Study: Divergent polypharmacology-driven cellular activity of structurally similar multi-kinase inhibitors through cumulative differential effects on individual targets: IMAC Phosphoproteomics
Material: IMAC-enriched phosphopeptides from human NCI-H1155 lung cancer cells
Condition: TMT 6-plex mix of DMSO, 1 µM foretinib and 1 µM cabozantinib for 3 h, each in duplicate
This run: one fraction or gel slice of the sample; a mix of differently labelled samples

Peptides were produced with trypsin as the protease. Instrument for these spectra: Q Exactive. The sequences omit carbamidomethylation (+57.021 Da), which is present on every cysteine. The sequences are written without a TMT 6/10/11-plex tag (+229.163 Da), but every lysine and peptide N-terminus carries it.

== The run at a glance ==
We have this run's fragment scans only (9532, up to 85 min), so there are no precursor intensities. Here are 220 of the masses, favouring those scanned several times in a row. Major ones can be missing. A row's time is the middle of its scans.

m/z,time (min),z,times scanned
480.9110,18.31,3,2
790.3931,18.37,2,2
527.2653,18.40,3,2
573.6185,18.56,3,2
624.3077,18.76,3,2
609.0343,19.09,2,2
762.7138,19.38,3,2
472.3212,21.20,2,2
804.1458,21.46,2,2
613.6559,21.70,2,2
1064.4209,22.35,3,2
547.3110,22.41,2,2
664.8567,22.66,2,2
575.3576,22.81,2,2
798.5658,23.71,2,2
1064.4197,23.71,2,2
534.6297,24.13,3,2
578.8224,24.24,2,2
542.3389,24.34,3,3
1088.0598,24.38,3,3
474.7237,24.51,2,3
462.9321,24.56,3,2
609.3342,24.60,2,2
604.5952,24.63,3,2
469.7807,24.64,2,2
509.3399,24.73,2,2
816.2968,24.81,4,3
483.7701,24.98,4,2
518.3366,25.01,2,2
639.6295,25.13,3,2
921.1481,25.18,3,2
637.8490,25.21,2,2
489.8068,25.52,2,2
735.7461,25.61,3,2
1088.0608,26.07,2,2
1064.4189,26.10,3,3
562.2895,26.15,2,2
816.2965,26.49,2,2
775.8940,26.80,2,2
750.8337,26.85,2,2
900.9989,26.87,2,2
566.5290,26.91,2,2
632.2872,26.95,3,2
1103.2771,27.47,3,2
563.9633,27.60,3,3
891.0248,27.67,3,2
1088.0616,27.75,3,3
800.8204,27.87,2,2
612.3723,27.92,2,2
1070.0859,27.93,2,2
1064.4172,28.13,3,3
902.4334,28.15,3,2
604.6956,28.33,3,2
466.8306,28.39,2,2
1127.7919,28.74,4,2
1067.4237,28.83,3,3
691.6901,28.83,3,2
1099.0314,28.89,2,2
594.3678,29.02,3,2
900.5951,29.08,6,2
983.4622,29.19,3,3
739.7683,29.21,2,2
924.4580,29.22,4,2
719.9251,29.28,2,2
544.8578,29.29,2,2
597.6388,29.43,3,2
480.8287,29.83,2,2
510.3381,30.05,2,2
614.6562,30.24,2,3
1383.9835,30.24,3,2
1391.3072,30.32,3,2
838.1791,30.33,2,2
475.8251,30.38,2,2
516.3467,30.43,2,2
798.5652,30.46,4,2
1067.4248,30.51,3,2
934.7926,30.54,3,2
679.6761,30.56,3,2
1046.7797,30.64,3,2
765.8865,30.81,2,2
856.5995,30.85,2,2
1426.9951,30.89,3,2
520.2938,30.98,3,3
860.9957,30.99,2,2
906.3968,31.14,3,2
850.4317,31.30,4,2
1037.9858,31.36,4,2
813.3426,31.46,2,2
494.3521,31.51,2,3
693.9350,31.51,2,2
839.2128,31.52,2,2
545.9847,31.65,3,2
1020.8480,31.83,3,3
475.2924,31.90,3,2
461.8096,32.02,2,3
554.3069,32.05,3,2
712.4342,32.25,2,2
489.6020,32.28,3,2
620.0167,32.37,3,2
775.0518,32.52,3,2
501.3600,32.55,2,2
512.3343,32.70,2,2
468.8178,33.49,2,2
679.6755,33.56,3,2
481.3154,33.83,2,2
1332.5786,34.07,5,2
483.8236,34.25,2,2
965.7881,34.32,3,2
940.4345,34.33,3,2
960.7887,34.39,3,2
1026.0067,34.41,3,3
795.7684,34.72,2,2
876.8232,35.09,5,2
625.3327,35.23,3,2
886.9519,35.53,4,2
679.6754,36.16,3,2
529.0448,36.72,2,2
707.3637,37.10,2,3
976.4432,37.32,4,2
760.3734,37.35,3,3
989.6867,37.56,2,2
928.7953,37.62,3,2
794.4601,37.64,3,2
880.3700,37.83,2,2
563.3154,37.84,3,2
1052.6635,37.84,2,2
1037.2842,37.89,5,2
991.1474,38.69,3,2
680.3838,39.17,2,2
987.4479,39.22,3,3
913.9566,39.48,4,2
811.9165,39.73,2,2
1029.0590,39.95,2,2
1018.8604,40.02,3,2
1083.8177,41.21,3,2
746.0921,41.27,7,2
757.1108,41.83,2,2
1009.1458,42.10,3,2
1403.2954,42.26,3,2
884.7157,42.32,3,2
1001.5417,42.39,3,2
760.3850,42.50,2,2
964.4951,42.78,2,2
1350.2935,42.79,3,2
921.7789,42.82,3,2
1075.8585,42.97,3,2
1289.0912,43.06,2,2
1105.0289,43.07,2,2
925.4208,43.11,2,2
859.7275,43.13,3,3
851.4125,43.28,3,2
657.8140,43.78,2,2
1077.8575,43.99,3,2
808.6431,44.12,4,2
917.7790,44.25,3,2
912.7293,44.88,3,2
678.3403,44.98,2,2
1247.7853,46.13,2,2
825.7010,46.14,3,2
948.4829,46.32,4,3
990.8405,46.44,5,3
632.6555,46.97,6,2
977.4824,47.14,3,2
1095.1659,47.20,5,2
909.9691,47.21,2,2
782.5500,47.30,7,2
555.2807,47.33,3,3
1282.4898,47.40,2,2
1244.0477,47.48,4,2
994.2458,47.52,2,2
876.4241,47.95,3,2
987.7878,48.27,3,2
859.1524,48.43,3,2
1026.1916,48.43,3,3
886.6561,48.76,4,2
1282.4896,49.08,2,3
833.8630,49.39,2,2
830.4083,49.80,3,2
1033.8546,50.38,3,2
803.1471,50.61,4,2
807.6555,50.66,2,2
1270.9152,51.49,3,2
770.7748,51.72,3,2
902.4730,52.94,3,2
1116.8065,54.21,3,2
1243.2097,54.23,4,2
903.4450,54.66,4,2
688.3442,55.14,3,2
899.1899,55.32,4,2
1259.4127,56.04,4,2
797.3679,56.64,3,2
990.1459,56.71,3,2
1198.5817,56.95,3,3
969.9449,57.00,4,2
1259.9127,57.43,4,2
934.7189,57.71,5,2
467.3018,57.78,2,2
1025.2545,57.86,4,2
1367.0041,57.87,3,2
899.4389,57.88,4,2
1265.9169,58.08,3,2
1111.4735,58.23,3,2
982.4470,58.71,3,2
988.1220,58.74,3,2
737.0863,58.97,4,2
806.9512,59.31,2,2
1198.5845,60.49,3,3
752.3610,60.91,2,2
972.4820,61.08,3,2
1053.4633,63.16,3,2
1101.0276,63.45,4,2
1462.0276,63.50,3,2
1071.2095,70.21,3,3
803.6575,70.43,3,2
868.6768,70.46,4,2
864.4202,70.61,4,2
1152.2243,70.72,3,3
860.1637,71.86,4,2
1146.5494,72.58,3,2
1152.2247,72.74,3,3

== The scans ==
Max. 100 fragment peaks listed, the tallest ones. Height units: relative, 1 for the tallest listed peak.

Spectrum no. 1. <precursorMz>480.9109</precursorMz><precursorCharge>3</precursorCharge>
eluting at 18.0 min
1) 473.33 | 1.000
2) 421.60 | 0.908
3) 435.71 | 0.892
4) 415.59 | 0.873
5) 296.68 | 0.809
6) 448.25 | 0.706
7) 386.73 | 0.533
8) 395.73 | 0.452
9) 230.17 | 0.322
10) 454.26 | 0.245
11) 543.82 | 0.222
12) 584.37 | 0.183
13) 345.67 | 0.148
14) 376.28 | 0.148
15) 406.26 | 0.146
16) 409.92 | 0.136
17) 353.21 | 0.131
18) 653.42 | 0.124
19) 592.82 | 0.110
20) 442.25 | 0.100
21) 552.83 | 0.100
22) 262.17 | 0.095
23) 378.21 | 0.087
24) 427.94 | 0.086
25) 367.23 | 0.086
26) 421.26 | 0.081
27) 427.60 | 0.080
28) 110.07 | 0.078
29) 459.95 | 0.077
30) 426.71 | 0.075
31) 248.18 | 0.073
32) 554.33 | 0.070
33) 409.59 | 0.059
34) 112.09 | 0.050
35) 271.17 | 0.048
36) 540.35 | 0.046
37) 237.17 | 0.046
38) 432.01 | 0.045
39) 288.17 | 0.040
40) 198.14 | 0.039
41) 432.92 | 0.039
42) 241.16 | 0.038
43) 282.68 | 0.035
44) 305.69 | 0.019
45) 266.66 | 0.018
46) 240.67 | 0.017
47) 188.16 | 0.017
Assignment: HRS[Phospho]PT[Phospho]PK
Confidence: firm
Annotation: 110.07 Imm-H, 112.09 Imm-R-NH3, 230.17 tag ion, 237.17 y2++, 262.17 b2++, 296.68 b3-H3PO4++, 345.67 b3++, 367.23 b1, 376.28 y1, 435.71 b5-H3PO4++, 448.25 parent-H3PO4+++, 473.33 y2, 653.42 y4-H3PO4

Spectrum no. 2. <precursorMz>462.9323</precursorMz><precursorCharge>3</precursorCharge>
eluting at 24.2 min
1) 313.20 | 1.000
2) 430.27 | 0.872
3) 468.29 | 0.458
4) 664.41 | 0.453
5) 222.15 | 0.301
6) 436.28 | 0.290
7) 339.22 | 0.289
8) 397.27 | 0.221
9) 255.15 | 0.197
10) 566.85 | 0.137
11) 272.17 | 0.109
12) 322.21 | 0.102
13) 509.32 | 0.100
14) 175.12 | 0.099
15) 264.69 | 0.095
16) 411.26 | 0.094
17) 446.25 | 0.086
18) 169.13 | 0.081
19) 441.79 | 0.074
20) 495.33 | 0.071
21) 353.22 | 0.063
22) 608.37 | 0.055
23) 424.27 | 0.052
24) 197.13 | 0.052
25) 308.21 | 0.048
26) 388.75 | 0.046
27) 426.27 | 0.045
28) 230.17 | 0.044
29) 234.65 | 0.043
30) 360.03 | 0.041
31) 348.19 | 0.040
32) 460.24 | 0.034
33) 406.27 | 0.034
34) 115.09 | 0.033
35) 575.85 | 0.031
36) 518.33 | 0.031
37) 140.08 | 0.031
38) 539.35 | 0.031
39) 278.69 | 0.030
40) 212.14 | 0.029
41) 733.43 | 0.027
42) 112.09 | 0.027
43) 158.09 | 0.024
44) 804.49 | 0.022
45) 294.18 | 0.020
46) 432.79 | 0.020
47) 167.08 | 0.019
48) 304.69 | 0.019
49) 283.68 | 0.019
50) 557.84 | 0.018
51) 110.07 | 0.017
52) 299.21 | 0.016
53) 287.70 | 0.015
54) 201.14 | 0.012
Assignment: GRLS[Phospho]PVPVPR
Confidence: firm
Annotation: 112.09 Imm-R-NH3, 158.09 y1-NH3, 169.13 internal PV-CO, 175.12 y1, 197.13 internal PV, 222.15 b2++, 234.65 y4++, 255.15 y2-NH3, 272.17 y2, 278.69 b3++, 294.18 internal PVP, 313.20 b4-H3PO4++, 411.26 b6-H3PO4++, 426.27 b2-NH3, 430.27 parent-H3PO4+++, 468.29 y4, 509.32 b8-H3PO4++, 539.35 b3-NH3, 664.41 y6, 733.43 y7-H3PO4

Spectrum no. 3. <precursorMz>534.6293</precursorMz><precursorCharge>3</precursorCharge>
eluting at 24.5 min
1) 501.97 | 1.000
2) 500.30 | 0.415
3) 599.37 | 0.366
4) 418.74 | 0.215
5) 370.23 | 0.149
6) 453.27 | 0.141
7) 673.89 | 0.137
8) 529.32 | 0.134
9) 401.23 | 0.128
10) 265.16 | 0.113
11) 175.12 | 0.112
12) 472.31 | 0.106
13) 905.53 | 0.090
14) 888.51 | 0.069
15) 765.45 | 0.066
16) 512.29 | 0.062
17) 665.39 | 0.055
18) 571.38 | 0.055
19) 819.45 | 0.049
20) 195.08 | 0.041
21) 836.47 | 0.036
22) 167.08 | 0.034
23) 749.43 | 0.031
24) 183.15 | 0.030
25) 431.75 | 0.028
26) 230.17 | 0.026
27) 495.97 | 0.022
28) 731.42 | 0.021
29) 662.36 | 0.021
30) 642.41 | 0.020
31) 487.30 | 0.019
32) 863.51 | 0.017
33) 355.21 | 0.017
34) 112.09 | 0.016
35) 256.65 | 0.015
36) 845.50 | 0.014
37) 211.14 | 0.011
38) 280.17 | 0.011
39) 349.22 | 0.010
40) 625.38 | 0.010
Assignment: GNVVPS[Phospho]PLPTRR
Confidence: firm
Annotation: 112.09 Imm-R-NH3, 175.12 y1, 183.15 internal PL-CO, 211.14 internal PL, 230.17 tag ion, 256.65 y4-NH3++, 265.16 y4++, 355.21 internal PTR, 370.23 y6++, 401.23 b2, 453.27 y8-H3PO4++, 472.31 a3, 500.30 b3, 501.97 parent-H3PO4+++, 512.29 y4-NH3, 529.32 y4, 571.38 a4, 599.37 b4, 625.38 y5-NH3, 642.41 y5, 665.39 b11-H3PO4++, 765.45 b6-H3PO4, 905.53 y8-H3PO4

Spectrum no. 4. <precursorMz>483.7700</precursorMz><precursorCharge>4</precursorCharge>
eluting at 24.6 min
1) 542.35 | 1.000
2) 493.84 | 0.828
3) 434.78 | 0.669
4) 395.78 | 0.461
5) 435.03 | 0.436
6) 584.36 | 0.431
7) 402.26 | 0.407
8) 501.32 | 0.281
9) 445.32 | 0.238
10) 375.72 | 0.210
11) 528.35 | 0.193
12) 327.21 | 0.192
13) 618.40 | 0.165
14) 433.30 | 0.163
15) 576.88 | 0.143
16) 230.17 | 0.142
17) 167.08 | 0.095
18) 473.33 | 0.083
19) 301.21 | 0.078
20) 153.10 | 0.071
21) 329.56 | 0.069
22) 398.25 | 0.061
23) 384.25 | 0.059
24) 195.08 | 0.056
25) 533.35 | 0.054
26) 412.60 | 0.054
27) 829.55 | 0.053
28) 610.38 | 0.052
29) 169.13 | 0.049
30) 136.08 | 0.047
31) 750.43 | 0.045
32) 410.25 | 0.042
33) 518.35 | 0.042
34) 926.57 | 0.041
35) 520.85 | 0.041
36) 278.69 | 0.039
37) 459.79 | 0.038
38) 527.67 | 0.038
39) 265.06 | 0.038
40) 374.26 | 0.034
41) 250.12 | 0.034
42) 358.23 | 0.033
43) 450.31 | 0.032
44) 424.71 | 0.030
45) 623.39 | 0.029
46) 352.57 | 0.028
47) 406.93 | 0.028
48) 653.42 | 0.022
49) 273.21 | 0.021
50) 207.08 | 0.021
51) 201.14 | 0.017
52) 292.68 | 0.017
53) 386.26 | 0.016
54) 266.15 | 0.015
Assignment: ATVT[Phospho]PS[Phospho]PVKGK
Confidence: firm
Annotation: 230.17 tag ion, 265.06 internal PS[Phospho], 273.21 a1, 301.21 b1, 329.56 y5+++, 374.26 a2, 384.25 b2-H2O, 395.78 y3++, 402.26 b2, 433.30 y2, 445.32 y4++, 473.33 a3, 493.84 y5++, 501.32 b3, 528.35 y6-H3PO4++, 576.88 y7-H3PO4++, 584.36 b4-H3PO4

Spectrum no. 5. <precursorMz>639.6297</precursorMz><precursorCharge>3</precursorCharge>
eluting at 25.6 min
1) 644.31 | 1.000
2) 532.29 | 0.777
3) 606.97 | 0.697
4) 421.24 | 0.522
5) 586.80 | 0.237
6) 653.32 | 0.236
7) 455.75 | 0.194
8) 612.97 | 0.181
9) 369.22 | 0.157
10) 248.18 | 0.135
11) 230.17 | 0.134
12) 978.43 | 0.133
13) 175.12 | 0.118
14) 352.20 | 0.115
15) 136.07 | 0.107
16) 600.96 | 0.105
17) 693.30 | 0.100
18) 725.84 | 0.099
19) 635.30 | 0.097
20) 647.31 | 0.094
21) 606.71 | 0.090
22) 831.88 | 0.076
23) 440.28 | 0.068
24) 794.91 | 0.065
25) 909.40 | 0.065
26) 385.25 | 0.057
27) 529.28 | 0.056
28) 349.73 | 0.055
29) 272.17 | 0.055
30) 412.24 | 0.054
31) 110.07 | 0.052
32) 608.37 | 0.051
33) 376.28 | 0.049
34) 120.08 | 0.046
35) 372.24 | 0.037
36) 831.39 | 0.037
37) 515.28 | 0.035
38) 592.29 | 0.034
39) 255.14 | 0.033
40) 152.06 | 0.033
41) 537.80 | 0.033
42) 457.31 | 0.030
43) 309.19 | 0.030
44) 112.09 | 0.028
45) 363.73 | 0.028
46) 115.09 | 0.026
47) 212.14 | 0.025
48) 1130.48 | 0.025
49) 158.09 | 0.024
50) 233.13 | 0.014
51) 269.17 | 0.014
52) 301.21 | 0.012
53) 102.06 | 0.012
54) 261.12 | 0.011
Assignment: ARPATDS[Phospho]FDDYPPR
Confidence: firm
Annotation: 112.09 Imm-R-NH3, 120.08 Imm-F, 136.07 Imm-Y, 158.09 y1-NH3, 175.12 y1, 230.17 tag ion, 233.13 internal YP-CO, 255.14 y2-NH3, 261.12 internal YP, 269.17 b3-NH3++, 272.17 y2, 301.21 b1, 352.20 y3-NH3, 363.73 b5++, 369.22 y3, 412.24 b6-H2O++, 421.24 b6++, 440.28 b2-NH3, 455.75 b7-H3PO4++, 457.31 b2, 529.28 b8-H3PO4++, 532.29 y4, 586.80 b9-H3PO4++, 606.97 parent-H3PO4+++, 608.37 b4-NH3, 644.31 b10-H3PO4++, 647.31 y5, 693.30 b10++, 725.84 b11-H3PO4++, 909.40 y7, 978.43 y8-H3PO4

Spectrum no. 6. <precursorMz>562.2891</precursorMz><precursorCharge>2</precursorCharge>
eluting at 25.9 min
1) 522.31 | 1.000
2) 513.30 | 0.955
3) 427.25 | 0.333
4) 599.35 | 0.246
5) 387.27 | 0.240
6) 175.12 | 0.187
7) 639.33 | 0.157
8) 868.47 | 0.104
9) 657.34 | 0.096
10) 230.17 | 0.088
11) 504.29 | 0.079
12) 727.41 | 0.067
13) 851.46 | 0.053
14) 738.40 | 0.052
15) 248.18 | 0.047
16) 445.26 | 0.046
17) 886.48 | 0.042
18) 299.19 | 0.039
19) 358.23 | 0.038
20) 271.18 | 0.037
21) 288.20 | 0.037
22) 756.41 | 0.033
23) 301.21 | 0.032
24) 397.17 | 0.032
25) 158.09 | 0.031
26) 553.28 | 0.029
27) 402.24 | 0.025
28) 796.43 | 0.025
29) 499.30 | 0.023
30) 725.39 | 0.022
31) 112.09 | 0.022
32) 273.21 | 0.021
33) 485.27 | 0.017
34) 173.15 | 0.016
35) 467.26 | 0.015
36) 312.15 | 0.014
Assignment: AGS[Phospho]PDVLR
Confidence: firm
Annotation: 112.09 Imm-R-NH3, 158.09 y1-NH3, 175.12 y1, 230.17 tag ion, 271.18 y2-NH3, 273.21 a1, 288.20 y2, 301.21 b1, 312.15 internal PDV, 358.23 b2, 387.27 y3, 427.25 b3-H3PO4, 485.27 y4-NH3, 513.30 parent-H3PO4++, 553.28 parent-H2O++, 599.35 y5, 639.33 b5-H3PO4, 725.39 y7-H3PO4, 738.40 b6-H3PO4

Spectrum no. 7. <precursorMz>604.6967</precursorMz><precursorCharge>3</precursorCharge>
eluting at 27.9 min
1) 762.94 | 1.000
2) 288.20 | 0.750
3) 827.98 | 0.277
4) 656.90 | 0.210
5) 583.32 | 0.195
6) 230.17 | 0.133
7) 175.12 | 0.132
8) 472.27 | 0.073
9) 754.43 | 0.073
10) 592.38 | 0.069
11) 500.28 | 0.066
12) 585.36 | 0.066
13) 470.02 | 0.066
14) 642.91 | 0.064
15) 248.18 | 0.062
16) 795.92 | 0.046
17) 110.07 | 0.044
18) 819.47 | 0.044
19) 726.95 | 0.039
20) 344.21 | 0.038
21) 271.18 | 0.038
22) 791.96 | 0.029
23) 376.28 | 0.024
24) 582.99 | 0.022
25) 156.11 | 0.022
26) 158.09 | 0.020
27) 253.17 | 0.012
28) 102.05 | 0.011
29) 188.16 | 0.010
Assignment: NQLLQKEPDLR
Confidence: firm
Annotation: 102.05 Imm-E, 158.09 y1-NH3, 175.12 y1, 230.17 tag ion, 271.18 y2-NH3, 288.20 y2, 344.21 b1, 472.27 b2, 500.28 y4, 585.36 b3, 592.38 b6++, 656.90 b7++, 754.43 b9-NH3++, 762.94 b9++

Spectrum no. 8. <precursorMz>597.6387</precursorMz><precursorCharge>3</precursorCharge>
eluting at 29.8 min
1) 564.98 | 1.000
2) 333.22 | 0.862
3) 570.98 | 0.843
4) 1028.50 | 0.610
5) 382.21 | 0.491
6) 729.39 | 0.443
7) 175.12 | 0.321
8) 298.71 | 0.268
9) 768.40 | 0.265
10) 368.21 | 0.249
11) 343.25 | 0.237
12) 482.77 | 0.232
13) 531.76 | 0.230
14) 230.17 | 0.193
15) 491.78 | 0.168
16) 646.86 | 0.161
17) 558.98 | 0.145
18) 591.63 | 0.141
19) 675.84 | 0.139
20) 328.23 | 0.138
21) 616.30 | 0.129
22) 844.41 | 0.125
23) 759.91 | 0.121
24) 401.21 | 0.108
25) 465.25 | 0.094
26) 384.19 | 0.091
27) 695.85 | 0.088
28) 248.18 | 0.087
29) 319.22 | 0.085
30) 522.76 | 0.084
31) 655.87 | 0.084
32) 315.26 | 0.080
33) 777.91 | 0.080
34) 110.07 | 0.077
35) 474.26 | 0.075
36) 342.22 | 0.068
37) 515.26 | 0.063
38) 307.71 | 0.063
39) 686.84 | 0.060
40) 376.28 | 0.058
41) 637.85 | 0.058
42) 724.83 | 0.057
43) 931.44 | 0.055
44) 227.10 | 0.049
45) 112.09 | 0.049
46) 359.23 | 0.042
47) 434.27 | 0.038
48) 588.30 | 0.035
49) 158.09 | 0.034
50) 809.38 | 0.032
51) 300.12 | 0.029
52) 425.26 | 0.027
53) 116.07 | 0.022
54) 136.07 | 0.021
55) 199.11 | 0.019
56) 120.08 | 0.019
Assignment: IPRS[Phospho]PSDLTNPER
Confidence: firm
Annotation: 112.09 Imm-R-NH3, 158.09 y1-NH3, 175.12 y1, 199.11 internal PE-CO, 227.10 internal PE, 230.17 tag ion, 298.71 b3++, 300.12 internal PSD, 315.26 a1, 333.22 b4-H3PO4++, 343.25 b1, 382.21 b4++, 384.19 y3-NH3, 401.21 y3, 425.26 b6-H3PO4++, 465.25 b6-H2O++, 482.77 b7-H3PO4++, 515.26 y4, 522.76 b7-H2O++, 531.76 b7++, 564.98 parent-H3PO4+++, 588.30 b8++, 591.63 parent-H2O+++, 616.30 y5, 646.86 b10-H3PO4++, 675.84 y12-H3PO4++, 686.84 b10-H2O++, 695.85 b10++, 724.83 y12++, 729.39 y6, 759.91 b12-H3PO4++, 844.41 y7, 931.44 y8, 1028.50 y9

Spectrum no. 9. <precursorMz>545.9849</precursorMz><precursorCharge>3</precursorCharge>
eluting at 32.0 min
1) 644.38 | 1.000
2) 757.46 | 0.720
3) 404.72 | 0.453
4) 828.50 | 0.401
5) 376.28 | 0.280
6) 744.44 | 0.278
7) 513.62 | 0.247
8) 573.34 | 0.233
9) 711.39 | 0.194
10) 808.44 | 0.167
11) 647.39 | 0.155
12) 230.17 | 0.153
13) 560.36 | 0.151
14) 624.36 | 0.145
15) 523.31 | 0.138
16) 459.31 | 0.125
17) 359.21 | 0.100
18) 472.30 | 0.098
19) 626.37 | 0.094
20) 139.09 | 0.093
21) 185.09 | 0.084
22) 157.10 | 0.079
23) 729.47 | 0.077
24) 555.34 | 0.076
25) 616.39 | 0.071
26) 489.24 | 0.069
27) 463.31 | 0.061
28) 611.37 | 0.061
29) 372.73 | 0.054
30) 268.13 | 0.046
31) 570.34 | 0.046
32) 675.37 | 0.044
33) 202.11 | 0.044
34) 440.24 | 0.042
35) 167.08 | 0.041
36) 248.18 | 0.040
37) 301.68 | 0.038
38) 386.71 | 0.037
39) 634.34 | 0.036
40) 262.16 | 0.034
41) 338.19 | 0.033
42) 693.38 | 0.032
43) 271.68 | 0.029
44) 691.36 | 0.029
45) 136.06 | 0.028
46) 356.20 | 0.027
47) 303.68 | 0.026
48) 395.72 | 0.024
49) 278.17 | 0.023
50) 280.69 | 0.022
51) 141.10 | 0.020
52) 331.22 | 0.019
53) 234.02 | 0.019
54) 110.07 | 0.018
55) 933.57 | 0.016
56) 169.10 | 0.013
Assignment: EITALAPSTM[Oxidation]K
Confidence: firm
Annotation: 141.10 internal AP-CO, 157.10 internal PS-CO, 167.08 internal PS-H2O, 169.10 internal AP, 185.09 internal PS, 230.17 tag ion, 262.16 y2++, 303.68 y3-H2O++, 331.22 a1, 356.20 y4++, 359.21 b1, 372.73 y5-CH4SO++, 376.28 y1, 395.72 y5-H2O++, 404.72 y5++, 440.24 y6++, 459.31 y2-CH4SO, 472.30 b2, 523.31 y2, 555.34 b3-H2O, 560.36 y3-CH4SO, 573.34 b3, 616.39 a4, 624.36 y3, 626.37 b4-H2O, 644.38 b4, 647.39 y4-CH4SO, 693.38 y4-H2O, 711.39 y4, 729.47 a5, 744.44 y5-CH4SO, 757.46 b5, 808.44 y5, 828.50 b6

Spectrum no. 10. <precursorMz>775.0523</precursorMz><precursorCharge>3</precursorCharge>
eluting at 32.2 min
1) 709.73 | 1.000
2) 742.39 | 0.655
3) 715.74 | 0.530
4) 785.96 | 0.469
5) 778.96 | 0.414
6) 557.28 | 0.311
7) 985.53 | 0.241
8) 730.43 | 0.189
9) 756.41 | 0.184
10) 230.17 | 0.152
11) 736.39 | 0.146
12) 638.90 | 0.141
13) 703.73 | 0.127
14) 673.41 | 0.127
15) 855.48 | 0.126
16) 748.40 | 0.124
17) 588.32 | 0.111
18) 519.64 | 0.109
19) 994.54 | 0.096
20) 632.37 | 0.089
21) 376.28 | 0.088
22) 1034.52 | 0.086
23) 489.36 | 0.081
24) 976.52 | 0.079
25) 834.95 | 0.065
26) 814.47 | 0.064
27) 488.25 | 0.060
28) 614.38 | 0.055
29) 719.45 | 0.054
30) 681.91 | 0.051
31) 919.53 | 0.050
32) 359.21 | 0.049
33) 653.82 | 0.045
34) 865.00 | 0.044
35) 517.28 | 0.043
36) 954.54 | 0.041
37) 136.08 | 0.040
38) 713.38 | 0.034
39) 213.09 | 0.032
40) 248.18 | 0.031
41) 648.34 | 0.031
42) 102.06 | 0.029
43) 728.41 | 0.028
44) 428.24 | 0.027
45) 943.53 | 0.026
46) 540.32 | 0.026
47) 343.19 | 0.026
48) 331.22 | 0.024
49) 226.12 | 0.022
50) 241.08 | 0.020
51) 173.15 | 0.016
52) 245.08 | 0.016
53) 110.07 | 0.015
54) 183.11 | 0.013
Assignment: EES[Phospho]PQS[Phospho]KAETELK
Confidence: firm
Annotation: 102.06 Imm-E, 230.17 tag ion, 331.22 a1, 359.21 b1, 376.28 y1, 488.25 b2, 489.36 y2, 557.28 b3-H3PO4, 638.90 y7++, 653.82 b7-H3PO4++, 673.41 y8-H3PO4++, 719.45 y4, 742.39 parent-H3PO4+++, 785.96 y10-H3PO4++, 834.95 y10++, 919.53 y6

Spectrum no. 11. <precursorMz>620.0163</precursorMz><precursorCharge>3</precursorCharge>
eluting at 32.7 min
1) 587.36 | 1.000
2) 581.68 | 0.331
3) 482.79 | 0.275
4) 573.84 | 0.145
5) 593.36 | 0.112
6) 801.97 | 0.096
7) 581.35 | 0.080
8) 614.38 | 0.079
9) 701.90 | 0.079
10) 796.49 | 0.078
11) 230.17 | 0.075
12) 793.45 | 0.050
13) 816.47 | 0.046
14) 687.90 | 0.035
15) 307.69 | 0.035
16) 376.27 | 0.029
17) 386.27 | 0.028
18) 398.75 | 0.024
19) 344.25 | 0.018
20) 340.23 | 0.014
Assignment: RIDIS[Phospho]PSTFRK
Confidence: firm
Annotation: 230.17 tag ion, 307.69 b3++, 340.23 y3++, 376.27 y1, 386.27 b1, 398.75 b5-H3PO4++, 482.79 y6++, 573.84 y8-H3PO4++, 587.36 parent-H3PO4+++, 614.38 b3, 687.90 y10-H3PO4++, 796.49 b5-H3PO4

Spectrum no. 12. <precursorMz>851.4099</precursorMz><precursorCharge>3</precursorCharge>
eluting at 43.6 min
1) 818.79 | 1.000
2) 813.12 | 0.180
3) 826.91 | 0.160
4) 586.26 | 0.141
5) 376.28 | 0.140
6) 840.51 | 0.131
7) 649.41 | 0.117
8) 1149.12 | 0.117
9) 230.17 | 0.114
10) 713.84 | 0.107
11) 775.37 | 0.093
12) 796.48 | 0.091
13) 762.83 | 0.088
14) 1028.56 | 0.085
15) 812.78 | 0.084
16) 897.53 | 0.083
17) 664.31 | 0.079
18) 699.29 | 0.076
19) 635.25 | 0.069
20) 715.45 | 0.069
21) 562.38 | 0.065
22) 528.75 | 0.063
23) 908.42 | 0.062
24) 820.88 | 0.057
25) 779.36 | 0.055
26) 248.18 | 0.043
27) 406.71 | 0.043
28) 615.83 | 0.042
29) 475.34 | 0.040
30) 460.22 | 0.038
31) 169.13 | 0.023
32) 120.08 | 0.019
Assignment: AGDRNS[Phospho]EDDGVVMTFSSVK
Confidence: firm
Annotation: 120.08 Imm-F, 230.17 tag ion, 376.28 y1, 406.71 b6-H3PO4++, 475.34 y2, 528.75 b8-H3PO4++, 562.38 y3, 586.26 b9-H3PO4++, 635.25 b9++, 649.41 y4, 664.31 b11-H3PO4++, 713.84 b12-H3PO4++, 762.83 b12++, 779.36 b13-H3PO4++, 796.48 y5, 897.53 y6, 1028.56 y7

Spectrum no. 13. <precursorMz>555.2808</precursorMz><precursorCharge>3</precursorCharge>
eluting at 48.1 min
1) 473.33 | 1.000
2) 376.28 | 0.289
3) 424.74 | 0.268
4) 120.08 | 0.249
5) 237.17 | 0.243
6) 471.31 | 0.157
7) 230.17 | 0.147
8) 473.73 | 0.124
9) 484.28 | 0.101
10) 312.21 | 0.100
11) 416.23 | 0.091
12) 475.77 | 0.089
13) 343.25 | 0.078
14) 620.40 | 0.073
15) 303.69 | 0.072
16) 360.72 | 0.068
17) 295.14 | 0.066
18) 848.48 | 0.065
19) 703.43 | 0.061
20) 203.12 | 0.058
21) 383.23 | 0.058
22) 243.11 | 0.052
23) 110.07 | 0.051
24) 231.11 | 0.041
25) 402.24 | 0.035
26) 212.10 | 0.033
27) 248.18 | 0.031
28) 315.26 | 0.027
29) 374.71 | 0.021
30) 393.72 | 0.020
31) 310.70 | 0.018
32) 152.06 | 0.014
Assignment: LQT[Phospho]PNT[Phospho]FPK
Confidence: firm
Annotation: 120.08 Imm-F, 212.10 internal PN, 230.17 tag ion, 237.17 y2++, 310.70 y3++, 315.26 a1, 343.25 b1, 376.28 y1, 471.31 b2, 473.33 y2, 620.40 y3, 703.43 y4-H3PO4

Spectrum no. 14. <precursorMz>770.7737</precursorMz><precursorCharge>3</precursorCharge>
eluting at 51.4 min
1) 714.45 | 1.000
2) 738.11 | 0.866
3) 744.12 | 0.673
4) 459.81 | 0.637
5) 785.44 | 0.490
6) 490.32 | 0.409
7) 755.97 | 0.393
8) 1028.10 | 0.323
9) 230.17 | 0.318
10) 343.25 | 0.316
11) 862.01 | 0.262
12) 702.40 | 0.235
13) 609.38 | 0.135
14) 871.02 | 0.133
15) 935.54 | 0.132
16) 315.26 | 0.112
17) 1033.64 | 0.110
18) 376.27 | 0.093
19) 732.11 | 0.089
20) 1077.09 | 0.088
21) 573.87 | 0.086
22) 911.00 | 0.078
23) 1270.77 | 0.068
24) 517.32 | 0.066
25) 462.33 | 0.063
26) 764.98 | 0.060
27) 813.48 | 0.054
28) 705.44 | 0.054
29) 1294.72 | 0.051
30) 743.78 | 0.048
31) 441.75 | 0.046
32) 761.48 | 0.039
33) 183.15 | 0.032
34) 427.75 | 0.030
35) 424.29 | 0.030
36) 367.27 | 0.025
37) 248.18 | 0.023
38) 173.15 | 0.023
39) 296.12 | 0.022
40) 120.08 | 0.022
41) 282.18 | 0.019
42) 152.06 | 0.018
Assignment: LFPDT[Phospho]PLALDANKK
Confidence: firm
Annotation: 120.08 Imm-F, 230.17 tag ion, 282.18 internal PLA, 315.26 a1, 343.25 b1, 367.27 y2++, 376.27 y1, 424.29 y3++, 459.81 y4++, 462.33 a2, 490.32 b2, 517.32 y5++, 573.87 y6++, 609.38 y7++, 702.40 b4, 705.44 y9-H2O++, 714.45 y9++, 738.11 parent-H3PO4+++, 755.97 y10-H3PO4++, 785.44 b5-H3PO4, 813.48 y11-H3PO4++, 862.01 y12-H3PO4++, 911.00 y12++, 935.54 y13-H3PO4++, 1033.64 y5, 1294.72 b10-H3PO4

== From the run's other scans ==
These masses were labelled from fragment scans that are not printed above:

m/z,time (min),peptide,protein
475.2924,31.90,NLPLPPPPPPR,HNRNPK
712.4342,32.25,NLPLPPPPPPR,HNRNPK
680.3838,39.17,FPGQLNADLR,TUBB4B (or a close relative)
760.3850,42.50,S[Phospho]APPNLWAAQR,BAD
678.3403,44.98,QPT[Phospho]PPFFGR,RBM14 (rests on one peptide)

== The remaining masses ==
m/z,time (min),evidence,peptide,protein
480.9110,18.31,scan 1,HRS[Phospho]PT[Phospho]PK,SRRM2
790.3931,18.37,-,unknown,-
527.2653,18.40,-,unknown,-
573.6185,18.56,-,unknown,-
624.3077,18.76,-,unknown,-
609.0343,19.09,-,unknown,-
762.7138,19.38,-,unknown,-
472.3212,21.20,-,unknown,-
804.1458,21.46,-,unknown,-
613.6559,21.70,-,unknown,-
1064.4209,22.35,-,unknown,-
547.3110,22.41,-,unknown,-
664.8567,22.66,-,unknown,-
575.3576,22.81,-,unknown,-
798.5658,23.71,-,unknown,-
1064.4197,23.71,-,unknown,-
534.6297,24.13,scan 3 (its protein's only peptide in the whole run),GNVVPS[Phospho]PLPTRR,CARHSP1 (rests on one peptide)
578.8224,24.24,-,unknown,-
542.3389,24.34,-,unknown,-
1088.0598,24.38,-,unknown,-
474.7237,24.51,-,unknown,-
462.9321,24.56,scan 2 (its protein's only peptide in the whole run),GRLS[Phospho]PVPVPR,RALY (rests on one peptide)
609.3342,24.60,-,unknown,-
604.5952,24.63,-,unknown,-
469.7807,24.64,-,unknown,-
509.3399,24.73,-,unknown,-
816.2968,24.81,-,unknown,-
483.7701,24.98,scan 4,ATVT[Phospho]PS[Phospho]PVKGK,NUCKS1
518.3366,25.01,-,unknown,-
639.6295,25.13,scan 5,ARPATDS[Phospho]FDDYPPR,EIF4B
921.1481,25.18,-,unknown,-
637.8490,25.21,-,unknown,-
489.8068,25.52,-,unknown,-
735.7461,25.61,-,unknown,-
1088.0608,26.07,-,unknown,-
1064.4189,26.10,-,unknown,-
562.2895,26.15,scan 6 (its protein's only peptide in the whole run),AGS[Phospho]PDVLR,ZNF740 (rests on one peptide)
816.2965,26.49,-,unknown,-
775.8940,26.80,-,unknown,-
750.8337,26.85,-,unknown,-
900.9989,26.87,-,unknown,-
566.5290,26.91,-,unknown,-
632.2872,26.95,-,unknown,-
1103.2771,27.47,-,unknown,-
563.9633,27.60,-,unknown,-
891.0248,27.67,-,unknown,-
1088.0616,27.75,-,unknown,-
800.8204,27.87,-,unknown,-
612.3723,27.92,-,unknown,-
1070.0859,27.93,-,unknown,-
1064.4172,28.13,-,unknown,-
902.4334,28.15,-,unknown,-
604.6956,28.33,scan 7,NQLLQKEPDLR,SCG2
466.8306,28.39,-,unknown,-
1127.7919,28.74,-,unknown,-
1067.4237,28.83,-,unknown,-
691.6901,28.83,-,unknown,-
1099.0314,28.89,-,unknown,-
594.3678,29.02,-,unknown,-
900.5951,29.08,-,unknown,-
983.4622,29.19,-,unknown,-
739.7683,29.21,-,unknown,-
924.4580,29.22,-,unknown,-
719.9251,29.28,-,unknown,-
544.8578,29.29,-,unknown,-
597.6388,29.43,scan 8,IPRS[Phospho]PSDLTNPER,PDE4C
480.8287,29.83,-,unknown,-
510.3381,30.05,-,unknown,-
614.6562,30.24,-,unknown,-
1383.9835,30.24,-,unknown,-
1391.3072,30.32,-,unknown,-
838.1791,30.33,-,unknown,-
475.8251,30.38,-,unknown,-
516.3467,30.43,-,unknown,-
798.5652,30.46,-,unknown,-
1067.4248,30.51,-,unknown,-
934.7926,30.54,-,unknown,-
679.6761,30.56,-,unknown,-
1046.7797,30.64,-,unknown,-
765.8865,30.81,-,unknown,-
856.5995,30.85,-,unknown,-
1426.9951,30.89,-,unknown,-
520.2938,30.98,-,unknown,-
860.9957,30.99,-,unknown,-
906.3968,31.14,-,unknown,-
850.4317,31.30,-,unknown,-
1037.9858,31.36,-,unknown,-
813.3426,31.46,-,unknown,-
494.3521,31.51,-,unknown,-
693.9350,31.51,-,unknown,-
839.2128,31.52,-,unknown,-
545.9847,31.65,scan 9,EITALAPSTM[Oxidation]K,ACTB (or a close relative)
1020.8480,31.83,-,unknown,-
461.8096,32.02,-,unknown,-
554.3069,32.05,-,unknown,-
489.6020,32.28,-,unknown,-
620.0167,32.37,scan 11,RIDIS[Phospho]PSTFRK,THRAP3
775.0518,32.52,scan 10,EES[Phospho]PQS[Phospho]KAETELK,EPB41
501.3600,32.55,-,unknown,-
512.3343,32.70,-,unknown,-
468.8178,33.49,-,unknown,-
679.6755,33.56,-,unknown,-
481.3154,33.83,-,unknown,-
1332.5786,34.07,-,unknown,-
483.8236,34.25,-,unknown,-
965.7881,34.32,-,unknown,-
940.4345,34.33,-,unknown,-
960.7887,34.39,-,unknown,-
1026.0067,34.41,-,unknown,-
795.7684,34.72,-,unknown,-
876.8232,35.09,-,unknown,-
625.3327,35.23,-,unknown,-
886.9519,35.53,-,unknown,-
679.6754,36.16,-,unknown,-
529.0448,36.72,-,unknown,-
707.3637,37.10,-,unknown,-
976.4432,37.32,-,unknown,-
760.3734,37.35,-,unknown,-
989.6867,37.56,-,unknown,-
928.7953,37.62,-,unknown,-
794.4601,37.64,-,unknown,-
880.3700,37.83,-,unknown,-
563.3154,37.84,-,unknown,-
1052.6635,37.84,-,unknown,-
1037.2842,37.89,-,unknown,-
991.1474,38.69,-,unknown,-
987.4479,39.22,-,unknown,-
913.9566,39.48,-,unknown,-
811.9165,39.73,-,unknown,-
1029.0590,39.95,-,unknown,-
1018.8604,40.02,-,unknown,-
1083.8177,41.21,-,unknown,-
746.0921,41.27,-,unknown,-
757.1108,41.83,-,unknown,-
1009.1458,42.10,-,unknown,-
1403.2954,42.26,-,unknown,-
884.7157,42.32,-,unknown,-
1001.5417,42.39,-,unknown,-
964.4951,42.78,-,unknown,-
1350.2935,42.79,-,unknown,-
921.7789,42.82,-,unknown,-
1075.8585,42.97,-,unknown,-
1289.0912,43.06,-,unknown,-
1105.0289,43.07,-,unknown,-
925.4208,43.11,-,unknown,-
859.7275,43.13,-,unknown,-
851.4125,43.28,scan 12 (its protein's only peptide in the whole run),AGDRNS[Phospho]EDDGVVMTFSSVK,AATF (rests on one peptide)
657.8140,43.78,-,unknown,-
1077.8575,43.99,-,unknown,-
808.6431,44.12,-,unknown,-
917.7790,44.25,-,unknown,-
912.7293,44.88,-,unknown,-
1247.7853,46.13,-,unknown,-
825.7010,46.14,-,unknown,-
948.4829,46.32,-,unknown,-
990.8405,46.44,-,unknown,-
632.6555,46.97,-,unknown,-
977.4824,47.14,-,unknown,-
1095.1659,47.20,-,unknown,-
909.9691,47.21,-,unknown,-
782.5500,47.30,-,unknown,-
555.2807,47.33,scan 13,LQT[Phospho]PNT[Phospho]FPK,NOLC1
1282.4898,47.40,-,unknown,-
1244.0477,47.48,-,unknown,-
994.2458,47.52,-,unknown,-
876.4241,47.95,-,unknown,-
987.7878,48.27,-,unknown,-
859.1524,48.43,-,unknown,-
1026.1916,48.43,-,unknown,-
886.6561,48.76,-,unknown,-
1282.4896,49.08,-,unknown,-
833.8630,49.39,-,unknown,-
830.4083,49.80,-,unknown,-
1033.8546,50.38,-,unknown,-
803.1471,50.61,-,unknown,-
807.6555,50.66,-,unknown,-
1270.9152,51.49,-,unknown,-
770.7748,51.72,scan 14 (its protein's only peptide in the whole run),LFPDT[Phospho]PLALDANKK,ILF3 (rests on one peptide)
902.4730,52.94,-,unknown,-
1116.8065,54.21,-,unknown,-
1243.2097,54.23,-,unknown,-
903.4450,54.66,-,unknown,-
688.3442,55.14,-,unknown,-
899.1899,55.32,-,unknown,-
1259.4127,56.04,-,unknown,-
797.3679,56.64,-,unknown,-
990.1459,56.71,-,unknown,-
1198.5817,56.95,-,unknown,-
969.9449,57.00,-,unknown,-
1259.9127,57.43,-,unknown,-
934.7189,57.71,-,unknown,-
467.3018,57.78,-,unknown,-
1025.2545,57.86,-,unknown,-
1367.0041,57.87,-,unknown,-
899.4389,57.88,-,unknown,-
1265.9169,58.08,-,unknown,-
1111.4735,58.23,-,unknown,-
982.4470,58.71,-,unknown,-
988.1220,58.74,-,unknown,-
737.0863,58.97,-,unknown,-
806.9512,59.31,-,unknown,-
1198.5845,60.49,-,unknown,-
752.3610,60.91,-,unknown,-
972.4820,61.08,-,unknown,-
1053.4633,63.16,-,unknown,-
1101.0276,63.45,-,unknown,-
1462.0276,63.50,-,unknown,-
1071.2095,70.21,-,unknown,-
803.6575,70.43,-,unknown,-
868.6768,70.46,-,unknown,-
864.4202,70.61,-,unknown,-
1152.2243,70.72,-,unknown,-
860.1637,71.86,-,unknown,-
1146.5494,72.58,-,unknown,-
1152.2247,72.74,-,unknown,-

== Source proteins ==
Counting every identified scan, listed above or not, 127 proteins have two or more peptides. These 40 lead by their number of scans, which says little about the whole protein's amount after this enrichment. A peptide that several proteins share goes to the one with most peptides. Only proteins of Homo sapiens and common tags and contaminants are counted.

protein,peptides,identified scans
"Nuclear ubiquitous casein and cyclin-dependent kinase substrate 1 (NUCKS1, Q9H1E3)",3,17
"Actin, cytoplasmic 1 (ACTB, P60709)",7,13
"Serine/arginine repetitive matrix protein 2 (SRRM2, Q9UQ35)",8,9
"Serine/arginine repetitive matrix protein 1 (SRRM1, Q8IYB3)",5,6
"Microtubule-associated protein 1B (MAP1B, P46821)",4,6
"Nucleolin (NCL, P19338)",4,6
"Elongation factor 2 (EEF2, P13639)",4,6
"Bcl-2-associated transcription factor 1 (BCLAF1, Q9NYF8)",3,6
"Ubiquitin-like modifier-activating enzyme 1 (UBA1, P22314)",5,5
"Microtubule-associated protein 1A (MAP1A, P78559)",4,5
"Fatty acid synthase (FASN, P49327)",4,5
"Alpha-enolase (ENO1, P06733)",3,5
"La-related protein 1 (LARP1, Q6PKG0)",3,5
"Heterogeneous nuclear ribonucleoprotein K (HNRNPK, P61978)",2,5
"Zinc finger RNA-binding protein (ZFR, Q96KR1)",2,5
"Nucleolar and coiled-body phosphoprotein 1 (NOLC1, Q14978)",2,5
"Thyroid hormone receptor-associated protein 3 (THRAP3, Q9Y2W1)",4,4
"Myosin-9 (MYH9, P35579)",4,4
"Eukaryotic translation initiation factor 2 subunit 2 (EIF2S2, P20042)",4,4
"Heat shock cognate 71 kDa protein (HSPA8, P11142)",3,4
"Nucleolar RNA helicase 2 (DDX21, Q9NR30)",3,4
"Tubulin alpha-1B chain (TUBA1B, P68363) (or a close relative)",3,4
"Nucleophosmin (NPM1, P06748)",3,4
"Heat shock protein HSP 90-alpha (HSP90AA1, P07900) (or a close relative)",2,4
"Tubulin beta-4B chain (TUBB4B, P68371) (or a close relative)",2,4
"Chromosome alignment-maintaining phosphoprotein 1 (CHAMP1, Q96JM3)",2,4
"Eukaryotic translation initiation factor 4B (EIF4B, P23588)",2,4
"Serine/arginine-rich splicing factor 6 (SRSF6, Q13247)",2,4
"Lamin-B1 (LMNB1, P20700)",3,3
"Secretogranin-2 (SCG2, P13521)",3,3
"Alpha-internexin (INA, Q16352)",3,3
"Endoplasmin (HSP90B1, P14625)",3,3
"Non-POU domain-containing octamer-binding protein (NONO, Q15233)",3,3
"E3 SUMO-protein ligase RanBP2 (RANBP2, P49792)",3,3
"60 kDa heat shock protein, mitochondrial (HSPD1, P10809)",3,3
"Moesin (MSN, P26038)",3,3
"Heterogeneous nuclear ribonucleoprotein A1 (HNRNPA1, P09651) (or a close relative)",3,3
"Treacle protein (TCOF1, Q13428)",3,3
"T-complex protein 1 subunit theta (CCT8, P50990)",3,3
"Protein 4.1 (EPB41, P11171)",3,3